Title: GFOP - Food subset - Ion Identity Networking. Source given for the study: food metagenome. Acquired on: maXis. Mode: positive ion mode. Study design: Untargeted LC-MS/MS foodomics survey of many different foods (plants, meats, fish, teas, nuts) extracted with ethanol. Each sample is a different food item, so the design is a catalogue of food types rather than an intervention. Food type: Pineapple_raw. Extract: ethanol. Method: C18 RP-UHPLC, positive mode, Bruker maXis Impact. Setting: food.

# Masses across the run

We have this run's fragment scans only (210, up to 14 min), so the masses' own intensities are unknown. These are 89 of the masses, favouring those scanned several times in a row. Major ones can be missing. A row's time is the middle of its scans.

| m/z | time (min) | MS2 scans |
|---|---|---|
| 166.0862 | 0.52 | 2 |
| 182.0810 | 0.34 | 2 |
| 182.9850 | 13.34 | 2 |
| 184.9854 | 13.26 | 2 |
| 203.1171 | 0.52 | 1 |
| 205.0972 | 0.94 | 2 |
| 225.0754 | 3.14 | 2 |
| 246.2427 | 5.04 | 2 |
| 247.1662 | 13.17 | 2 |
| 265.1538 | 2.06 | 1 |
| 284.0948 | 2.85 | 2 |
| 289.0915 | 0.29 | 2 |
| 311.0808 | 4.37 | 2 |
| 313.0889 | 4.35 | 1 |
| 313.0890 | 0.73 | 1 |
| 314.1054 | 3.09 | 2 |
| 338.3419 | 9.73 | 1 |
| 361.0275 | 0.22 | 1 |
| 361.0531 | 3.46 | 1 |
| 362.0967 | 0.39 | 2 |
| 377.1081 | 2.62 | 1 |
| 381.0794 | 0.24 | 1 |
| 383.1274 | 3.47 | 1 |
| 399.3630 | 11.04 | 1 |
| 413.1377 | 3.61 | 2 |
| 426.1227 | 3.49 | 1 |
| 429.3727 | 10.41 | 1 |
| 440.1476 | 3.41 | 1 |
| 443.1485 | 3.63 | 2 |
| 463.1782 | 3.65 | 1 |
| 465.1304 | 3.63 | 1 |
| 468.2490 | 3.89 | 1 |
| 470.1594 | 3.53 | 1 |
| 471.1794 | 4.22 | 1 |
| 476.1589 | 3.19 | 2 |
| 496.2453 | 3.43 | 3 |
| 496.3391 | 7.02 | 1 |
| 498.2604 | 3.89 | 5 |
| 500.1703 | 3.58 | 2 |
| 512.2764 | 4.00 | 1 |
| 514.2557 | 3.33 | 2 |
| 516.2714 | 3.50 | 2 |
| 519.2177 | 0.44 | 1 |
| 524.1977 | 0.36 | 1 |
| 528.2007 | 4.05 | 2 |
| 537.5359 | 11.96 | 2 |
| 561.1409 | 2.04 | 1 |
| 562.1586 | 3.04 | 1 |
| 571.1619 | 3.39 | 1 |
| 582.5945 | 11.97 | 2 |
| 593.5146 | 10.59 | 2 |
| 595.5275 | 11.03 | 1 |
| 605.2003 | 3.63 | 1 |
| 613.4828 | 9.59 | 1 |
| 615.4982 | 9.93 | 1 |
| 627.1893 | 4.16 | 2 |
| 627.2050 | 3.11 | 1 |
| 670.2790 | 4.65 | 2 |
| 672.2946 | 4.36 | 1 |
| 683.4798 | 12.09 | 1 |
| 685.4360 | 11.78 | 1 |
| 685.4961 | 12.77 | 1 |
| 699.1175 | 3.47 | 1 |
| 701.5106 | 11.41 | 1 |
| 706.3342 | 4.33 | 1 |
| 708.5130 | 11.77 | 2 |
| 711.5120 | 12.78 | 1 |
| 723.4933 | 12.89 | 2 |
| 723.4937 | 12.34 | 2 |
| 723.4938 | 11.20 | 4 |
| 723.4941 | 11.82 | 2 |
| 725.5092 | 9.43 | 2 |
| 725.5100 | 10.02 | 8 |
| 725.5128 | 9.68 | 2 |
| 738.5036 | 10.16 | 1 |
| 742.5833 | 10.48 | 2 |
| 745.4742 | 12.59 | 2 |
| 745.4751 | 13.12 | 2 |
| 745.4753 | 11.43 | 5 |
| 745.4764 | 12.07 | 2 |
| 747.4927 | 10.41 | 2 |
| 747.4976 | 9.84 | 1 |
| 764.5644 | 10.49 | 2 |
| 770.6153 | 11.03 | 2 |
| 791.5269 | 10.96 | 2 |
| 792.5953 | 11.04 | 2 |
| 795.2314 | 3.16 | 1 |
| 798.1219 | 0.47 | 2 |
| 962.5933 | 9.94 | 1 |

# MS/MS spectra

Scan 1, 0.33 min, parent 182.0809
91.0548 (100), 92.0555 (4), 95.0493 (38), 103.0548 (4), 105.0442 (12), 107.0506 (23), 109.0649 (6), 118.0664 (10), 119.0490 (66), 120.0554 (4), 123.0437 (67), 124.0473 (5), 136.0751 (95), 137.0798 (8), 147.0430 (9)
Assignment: Level 2: Tyrosine | C9H11NO3 | [M+H]+ | NC(Cc1ccc(O)cc1)C(=O)O

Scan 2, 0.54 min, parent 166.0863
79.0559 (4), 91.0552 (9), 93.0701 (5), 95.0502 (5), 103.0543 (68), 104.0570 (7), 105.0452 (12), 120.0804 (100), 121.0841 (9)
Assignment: Putatively Phenylalanine (C9H11NO2, [M+H]+): NC(Cc1ccccc1)C(=O)O

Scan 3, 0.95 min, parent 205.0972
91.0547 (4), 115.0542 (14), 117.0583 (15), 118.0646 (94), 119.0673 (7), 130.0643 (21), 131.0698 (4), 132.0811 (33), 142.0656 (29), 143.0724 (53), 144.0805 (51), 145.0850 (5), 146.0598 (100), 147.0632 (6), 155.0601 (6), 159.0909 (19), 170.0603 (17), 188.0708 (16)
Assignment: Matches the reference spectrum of Tryptophan. Formula C11H12N2O2, ion [M+H]+, structure NC(Cc1c[nH]c2ccccc12)C(=O)O.

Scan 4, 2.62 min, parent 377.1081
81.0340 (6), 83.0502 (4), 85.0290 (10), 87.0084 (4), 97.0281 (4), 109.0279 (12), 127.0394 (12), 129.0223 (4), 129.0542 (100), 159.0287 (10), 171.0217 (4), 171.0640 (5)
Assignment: [M+H]+ of C15H20O11; a weak lead is Furaneol 4-(6-malonylglucoside), CC1=C(OC2OC(COC(=O)CC(=O)O)C(O)C(O)C2O)C(=O)C(C)O1 or something close to it.

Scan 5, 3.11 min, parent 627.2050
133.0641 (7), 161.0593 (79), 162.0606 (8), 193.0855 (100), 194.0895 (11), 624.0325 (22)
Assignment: Tentatively S-sinapyl-cysteine, COc1cc(C=CCSCC(N)C(=O)O)cc(OC)c1O (C14H19NO5S, [2M+H]+). Another ion of the same compound would help confirm this.

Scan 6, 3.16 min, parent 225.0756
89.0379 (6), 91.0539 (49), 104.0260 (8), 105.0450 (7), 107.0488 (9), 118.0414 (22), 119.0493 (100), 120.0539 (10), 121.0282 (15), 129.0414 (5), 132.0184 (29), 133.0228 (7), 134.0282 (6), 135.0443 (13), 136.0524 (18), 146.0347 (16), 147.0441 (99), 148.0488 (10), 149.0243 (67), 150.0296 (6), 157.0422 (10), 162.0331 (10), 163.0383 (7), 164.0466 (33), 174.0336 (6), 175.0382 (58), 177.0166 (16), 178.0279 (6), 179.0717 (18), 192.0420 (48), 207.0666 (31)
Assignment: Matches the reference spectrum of Sinapic acid. Formula C11H12O5, ion [M+H]+, structure COc1cc(C=CC(=O)O)cc(OC)c1O.

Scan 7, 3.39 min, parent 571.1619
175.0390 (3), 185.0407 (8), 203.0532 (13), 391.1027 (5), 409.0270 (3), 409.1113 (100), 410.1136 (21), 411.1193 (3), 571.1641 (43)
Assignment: Precursor loses C6H10O5 to 409.1113. [M+Na]+ of C23H32O15; probably Sibiricose A6, COc1cc(C=CC(=O)OC2C(O)C(CO)OC2(CO)OC2OC(CO)C(O)C(O)C2O)cc(OC)c1O or a near isomer. Class: Cinnamic acids and derivatives.

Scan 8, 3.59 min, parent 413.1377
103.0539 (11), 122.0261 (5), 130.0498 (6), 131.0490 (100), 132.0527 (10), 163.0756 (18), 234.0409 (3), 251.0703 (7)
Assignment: C18H24N2O7S, [M+H]+, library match (level 2). SMILES COc1cc(C=CCNC(CCC(=O)NC(CS)C(=O)O)C(=O)O)ccc1O

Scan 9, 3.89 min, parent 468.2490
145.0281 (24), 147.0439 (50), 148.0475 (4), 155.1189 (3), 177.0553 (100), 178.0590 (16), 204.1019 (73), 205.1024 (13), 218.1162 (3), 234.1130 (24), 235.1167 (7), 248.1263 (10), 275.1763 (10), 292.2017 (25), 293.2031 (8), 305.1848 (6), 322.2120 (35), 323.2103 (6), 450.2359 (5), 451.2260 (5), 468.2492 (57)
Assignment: [M+H]+ of C26H33N3O5; a weak lead is COc1cc(C=CC(=O)NCCCCN(CCCN)C(=O)C=Cc2ccc(O)cc2)ccc1O or something close to it.
Candidates for C26H33N3O5 [M+H]+, with the chance of each: COc1cc(C=CC(=O)NCCCCN(CCCN)C(=O)C=Cc2ccc(O)cc2)ccc1O: 0.12; COc1cc(C=CC(=O)NCCCCNCCCNC(=O)C=Cc2ccc(O)cc2)ccc1O: 0.11; COc1cc(C=CC(=O)N(CCCCN)CCCNC(=O)C=Cc2ccc(O)cc2)ccc1O: 0.10; COc1cc(C=CC(=O)NCCCNCCCCNC(=O)C=Cc2ccc(O)cc2)ccc1O: 0.05; none of these: 0.62

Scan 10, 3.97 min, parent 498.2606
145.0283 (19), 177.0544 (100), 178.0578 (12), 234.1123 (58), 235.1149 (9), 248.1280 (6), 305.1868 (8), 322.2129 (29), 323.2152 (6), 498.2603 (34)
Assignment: C27H35N3O6, seen as [M+H]+. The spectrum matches Di-feruloyl-spermidine, Oc1ccc(C=CC(=O)NCCCNCCCCNC(=O)C=Cc2ccc(O)c(OC)c2)cc1OC (MSI level 2).

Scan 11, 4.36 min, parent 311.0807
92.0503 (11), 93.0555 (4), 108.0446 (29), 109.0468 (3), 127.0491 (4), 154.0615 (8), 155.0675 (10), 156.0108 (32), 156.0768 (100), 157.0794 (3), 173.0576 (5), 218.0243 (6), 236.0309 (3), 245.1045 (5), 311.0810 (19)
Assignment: Likely Sulfadimethoxine, COc1cc(NS(=O)(=O)c2ccc(N)cc2)nc(OC)n1 (C12H14N4O4S, [M+H]+).
Candidates for C12H14N4O4S [M+H]+, with the chance of each: Sulfadimethoxine, COc1cc(NS(=O)(=O)c2ccc(N)cc2)nc(OC)n1: 0.79; sulphamoprine, COc1cc(OC)nc(NS(=O)(=O)c2ccc(N)cc2)n1: 0.09; Sulfadoxine, COc1ncnc(NS(=O)(=O)c2ccc(N)cc2)c1OC: 0.05; none of these: 0.07

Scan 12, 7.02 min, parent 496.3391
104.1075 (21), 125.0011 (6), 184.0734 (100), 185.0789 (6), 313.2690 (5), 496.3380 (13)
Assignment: Lipid: LPC 16:0 (C24H50NO7P, [M+H]+). Branching and the place of the chain on the backbone are not determined.

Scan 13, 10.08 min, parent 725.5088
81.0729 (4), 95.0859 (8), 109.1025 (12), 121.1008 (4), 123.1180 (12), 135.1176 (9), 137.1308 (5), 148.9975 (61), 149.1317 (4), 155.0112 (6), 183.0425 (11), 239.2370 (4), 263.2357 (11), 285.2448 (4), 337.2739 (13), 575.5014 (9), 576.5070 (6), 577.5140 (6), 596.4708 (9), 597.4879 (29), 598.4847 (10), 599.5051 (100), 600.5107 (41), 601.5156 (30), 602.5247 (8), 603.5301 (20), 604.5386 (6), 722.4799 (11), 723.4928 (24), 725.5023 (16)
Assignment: [M+H]+ of C41H73O8P; a weak lead is CCCCCC=CCC=CCCCCCCCC(=O)OCC(COP(=O)(O)OCC)OC(=O)CCCCCCCC=CCC=CCCCCC or something close to it. Class: Glycerophospholipids.

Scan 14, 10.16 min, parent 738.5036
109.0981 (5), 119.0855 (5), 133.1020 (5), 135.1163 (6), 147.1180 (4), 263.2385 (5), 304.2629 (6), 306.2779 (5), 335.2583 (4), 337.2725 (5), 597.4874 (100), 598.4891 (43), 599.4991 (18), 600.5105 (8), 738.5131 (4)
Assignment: Lipid: PE 36:5 (C41H72NO8P, [M+H]+).

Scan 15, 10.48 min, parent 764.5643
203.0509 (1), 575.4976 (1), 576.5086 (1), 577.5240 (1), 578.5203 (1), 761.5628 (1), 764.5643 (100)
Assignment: [M+Na]+ of HexCer 36:2;O3, C42H79NO9. Another ion of the same compound would help confirm this.

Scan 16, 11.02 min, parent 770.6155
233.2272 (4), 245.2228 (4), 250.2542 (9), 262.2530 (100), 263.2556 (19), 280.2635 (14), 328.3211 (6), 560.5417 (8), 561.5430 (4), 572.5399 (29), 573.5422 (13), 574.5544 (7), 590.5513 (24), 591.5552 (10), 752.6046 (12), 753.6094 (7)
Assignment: [M+H]+ of HexCer 38:2;O3, C44H83NO9.

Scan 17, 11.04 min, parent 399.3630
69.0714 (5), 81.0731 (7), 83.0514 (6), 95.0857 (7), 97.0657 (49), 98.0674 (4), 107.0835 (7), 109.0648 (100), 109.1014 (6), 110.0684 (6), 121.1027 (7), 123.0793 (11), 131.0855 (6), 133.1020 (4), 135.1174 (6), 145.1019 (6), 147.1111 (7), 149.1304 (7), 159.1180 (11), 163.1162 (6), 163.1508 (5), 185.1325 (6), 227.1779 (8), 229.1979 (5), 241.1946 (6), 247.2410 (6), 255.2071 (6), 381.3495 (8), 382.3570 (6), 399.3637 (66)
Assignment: Tentatively campest-4-en-3-one, CC(C)C(C)CCC(C)C1CCC2C3CCC4=CC(=O)CCC4(C)C3CCC12C (C28H46O, [M+H]+). Class: Steroids and steroid derivatives.
Candidates for C28H46O [M+H]+, with the chance of each: campest-4-en-3-one, CC(C)C(C)CCC(C)C1CCC2C3CCC4=CC(=O)CCC4(C)C3CCC12C: 0.67; CCC(C)CCCC(C)C1CCC2C3CCC4=CC(=O)CCC4(C)C3CCC12C: 0.03; none of these: 0.30

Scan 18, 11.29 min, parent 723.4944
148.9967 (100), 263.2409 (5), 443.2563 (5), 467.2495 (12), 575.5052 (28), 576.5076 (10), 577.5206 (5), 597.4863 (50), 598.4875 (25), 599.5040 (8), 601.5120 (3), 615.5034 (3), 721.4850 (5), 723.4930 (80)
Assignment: [M+Na]+ of C39H73O8P; a weak lead is CCCCCC=CCC=CCCCCCCCC(=O)OCC(COP(=O)(O)OCC)OC(=O)CCCCCCCCCCCCCCC or something close to it.

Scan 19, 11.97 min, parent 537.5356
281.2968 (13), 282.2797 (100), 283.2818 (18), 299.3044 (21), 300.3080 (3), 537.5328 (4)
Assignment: [M+H]+ of C34H68N2O2; a weak lead is N-[2-(hexadecanoylamino)ethyl]hexadecanamide, CCCCCCCCCCCCCCCC(=O)NCCNC(=O)CCCCCCCCCCCCCCC or something close to it.

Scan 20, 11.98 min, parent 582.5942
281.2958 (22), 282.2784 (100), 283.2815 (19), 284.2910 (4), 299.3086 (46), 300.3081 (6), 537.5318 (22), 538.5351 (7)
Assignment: [M+NH4]+ of C36H72N2O2; probably N-[2-(hexadecanoylamino)ethyl]octadecanamide, CCCCCCCCCCCCCCCCCC(=O)NCCNC(=O)CCCCCCCCCCCCCCC or a near isomer.

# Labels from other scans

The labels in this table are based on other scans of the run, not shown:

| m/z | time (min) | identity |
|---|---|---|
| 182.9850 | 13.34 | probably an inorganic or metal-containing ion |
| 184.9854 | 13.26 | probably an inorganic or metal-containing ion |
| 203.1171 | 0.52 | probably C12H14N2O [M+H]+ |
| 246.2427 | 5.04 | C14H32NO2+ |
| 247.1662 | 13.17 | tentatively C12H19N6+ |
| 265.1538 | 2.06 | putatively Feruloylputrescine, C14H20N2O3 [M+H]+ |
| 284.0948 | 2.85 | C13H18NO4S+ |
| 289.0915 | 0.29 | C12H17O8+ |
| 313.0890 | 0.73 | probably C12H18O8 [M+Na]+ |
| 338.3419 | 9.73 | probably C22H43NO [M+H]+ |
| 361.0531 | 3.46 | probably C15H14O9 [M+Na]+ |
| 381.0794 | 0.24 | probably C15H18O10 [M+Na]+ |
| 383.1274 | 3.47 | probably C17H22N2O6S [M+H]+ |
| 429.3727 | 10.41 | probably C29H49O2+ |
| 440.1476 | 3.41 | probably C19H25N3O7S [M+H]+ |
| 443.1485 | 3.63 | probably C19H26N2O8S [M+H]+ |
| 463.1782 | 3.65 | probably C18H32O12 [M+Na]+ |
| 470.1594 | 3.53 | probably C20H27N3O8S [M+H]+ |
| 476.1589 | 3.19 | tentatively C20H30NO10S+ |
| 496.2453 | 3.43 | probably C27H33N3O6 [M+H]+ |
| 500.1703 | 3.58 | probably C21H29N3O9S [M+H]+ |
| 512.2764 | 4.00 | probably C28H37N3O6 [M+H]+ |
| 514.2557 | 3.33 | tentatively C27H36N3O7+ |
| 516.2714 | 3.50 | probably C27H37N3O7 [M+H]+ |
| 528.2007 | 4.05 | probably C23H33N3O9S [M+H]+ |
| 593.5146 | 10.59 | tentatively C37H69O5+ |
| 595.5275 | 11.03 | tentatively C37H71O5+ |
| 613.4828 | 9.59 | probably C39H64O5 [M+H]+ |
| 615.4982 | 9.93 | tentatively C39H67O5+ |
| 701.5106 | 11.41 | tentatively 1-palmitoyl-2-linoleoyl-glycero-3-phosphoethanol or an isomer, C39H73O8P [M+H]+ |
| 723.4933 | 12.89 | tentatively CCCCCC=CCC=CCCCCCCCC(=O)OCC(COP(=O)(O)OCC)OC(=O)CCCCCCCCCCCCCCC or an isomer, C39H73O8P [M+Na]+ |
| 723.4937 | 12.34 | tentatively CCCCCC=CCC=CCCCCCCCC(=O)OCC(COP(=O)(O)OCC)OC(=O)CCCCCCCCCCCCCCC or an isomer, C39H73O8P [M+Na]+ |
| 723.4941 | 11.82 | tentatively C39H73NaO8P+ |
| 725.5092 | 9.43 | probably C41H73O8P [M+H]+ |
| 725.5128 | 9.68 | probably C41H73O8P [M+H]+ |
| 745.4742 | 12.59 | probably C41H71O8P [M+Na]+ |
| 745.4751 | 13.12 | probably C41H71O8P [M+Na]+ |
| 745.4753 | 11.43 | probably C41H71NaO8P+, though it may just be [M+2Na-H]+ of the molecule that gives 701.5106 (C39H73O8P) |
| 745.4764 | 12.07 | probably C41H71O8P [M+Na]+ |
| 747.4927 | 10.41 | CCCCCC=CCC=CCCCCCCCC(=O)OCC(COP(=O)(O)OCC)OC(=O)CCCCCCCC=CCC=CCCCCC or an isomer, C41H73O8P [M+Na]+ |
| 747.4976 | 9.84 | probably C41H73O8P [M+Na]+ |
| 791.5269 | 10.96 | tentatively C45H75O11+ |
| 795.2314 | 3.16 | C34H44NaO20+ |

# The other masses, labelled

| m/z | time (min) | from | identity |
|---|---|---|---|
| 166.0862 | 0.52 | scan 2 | putatively Phenylalanine, C9H11NO2 [M+H]+ |
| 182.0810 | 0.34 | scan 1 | putatively Tyrosine, C9H11NO3 [M+H]+ |
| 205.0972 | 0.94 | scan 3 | putatively Tryptophan, C11H12N2O2 [M+H]+ |
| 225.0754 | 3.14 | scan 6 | putatively Sinapic acid, C11H12O5 [M+H]+ |
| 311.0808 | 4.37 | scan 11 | likely Sulfadimethoxine, C12H14N4O4S [M+H]+, often an added standard |
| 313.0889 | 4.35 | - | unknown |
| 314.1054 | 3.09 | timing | probably [M+H]+ of the molecule that gives 627.2050 (tentatively S-sinapyl-cysteine) |
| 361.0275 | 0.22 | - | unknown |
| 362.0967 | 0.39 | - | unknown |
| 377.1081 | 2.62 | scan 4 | tentatively Furaneol 4-(6-malonylglucoside) or an isomer, C15H20O11 [M+H]+ |
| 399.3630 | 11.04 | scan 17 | tentatively campest-4-en-3-one, C28H46O [M+H]+ |
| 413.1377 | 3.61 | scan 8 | putatively COc1cc(C=CCNC(CCC(=O)NC(CS)C(=O)O)C(=O)O)ccc1O, C18H24N2O7S [M+H]+ |
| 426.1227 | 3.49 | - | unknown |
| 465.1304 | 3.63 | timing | probably [M+Na]+ of the molecule that gives 443.1485 (C19H26N2O8S) |
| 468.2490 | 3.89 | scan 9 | tentatively COc1cc(C=CC(=O)NCCCCN(CCCN)C(=O)C=Cc2ccc(O)cc2)ccc1O or an isomer, C26H33N3O5 [M+H]+ |
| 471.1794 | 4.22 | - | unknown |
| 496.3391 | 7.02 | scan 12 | LPC 16:0, C24H50NO7P [M+H]+ |
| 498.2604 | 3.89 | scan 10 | putatively Di-feruloyl-spermidine, C27H35N3O6 [M+H]+ |
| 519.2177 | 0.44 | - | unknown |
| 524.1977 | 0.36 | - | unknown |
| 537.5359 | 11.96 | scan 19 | tentatively N-[2-(hexadecanoylamino)ethyl]hexadecanamide or an isomer, C34H68N2O2 [M+H]+, usually a lab contaminant |
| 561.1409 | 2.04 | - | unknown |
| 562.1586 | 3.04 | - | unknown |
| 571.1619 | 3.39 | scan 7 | likely Sibiricose A6 or an isomer, C23H32O15 [M+Na]+ |
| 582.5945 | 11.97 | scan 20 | likely N-[2-(hexadecanoylamino)ethyl]octadecanamide or an isomer, C36H72N2O2 [M+NH4]+, usually a lab contaminant |
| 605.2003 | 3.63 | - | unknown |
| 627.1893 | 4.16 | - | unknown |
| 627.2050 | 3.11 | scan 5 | tentatively S-sinapyl-cysteine, C14H19NO5S [2M+H]+ |
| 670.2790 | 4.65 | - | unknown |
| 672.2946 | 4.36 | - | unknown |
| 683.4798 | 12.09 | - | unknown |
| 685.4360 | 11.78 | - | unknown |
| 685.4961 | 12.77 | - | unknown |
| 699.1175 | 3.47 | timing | probably [2M+Na]+ of the molecule that gives 361.0531 (C15H14O9) |
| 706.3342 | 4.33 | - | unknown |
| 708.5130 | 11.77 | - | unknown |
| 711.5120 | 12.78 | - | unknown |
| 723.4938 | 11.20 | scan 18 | tentatively CCCCCC=CCC=CCCCCCCCC(=O)OCC(COP(=O)(O)OCC)OC(=O)CCCCCCCCCCCCCCC or an isomer, C39H73O8P [M+Na]+ |
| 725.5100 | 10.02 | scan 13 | tentatively CCCCCC=CCC=CCCCCCCCC(=O)OCC(COP(=O)(O)OCC)OC(=O)CCCCCCCC=CCC=CCCCCC or an isomer, C41H73O8P [M+H]+ |
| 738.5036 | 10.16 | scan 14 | PE 36:5, C41H72NO8P [M+H]+ |
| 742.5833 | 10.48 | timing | probably [M+H]+ of the molecule that gives 764.5644 (likely HexCer 36:2;O3) |
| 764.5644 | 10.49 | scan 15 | likely HexCer 36:2;O3, C42H79NO9 [M+Na]+ |
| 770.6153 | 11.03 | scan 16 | HexCer 38:2;O3, C44H83NO9 [M+H]+ |
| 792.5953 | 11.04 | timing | probably [M+Na]+ of the molecule that gives 770.6153 (HexCer 38:2;O3) |
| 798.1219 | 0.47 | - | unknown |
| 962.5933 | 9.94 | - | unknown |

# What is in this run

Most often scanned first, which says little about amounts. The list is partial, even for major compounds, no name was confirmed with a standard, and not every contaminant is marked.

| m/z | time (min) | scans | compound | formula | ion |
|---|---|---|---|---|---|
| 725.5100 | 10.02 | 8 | tentatively CCCCCC=CCC=CCCCCCCCC(=O)OCC(COP(=O)(O)OCC)OC(=O)CCCCCCCC=CCC=CCCCCC or an isomer | C41H73O8P | [M+H]+ |
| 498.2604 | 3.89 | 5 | putatively Di-feruloyl-spermidine | C27H35N3O6 | [M+H]+ |
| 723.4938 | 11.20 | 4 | tentatively CCCCCC=CCC=CCCCCCCCC(=O)OCC(COP(=O)(O)OCC)OC(=O)CCCCCCCCCCCCCCC or an isomer | C39H73O8P | [M+Na]+ |
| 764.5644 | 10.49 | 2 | likely HexCer 36:2;O3 | C42H79NO9 | [M+Na]+ |
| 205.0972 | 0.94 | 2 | putatively Tryptophan | C11H12N2O2 | [M+H]+ |
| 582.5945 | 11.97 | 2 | likely N-[2-(hexadecanoylamino)ethyl]octadecanamide or an isomer, usually a lab contaminant | C36H72N2O2 | [M+NH4]+ |
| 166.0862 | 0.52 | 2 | putatively Phenylalanine | C9H11NO2 | [M+H]+ |
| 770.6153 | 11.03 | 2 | HexCer 38:2;O3 | C44H83NO9 | [M+H]+ |
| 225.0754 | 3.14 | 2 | putatively Sinapic acid | C11H12O5 | [M+H]+ |
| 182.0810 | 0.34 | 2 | putatively Tyrosine | C9H11NO3 | [M+H]+ |
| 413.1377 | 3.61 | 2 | putatively COc1cc(C=CCNC(CCC(=O)NC(CS)C(=O)O)C(=O)O)ccc1O | C18H24N2O7S | [M+H]+ |
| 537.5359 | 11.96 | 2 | tentatively N-[2-(hexadecanoylamino)ethyl]hexadecanamide or an isomer, usually a lab contaminant | C34H68N2O2 | [M+H]+ |
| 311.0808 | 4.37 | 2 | likely Sulfadimethoxine, often an added standard | C12H14N4O4S | [M+H]+ |
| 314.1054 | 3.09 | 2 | tentatively S-sinapyl-cysteine | C14H19NO5S | probably [M+H]+ |
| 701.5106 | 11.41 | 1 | tentatively 1-palmitoyl-2-linoleoyl-glycero-3-phosphoethanol or an isomer | C39H73O8P | [M+H]+ |
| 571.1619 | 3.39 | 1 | likely Sibiricose A6 or an isomer | C23H32O15 | [M+Na]+ |
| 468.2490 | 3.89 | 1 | tentatively COc1cc(C=CC(=O)NCCCCN(CCCN)C(=O)C=Cc2ccc(O)cc2)ccc1O or an isomer | C26H33N3O5 | [M+H]+ |
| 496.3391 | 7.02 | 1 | LPC 16:0 | C24H50NO7P | [M+H]+ |
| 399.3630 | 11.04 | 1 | tentatively campest-4-en-3-one | C28H46O | [M+H]+ |
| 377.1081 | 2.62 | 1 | tentatively Furaneol 4-(6-malonylglucoside) or an isomer | C15H20O11 | [M+H]+ |
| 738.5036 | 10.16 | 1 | PE 36:5 | C41H72NO8P | [M+H]+ |
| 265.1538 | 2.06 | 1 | putatively Feruloylputrescine | C14H20N2O3 | [M+H]+ |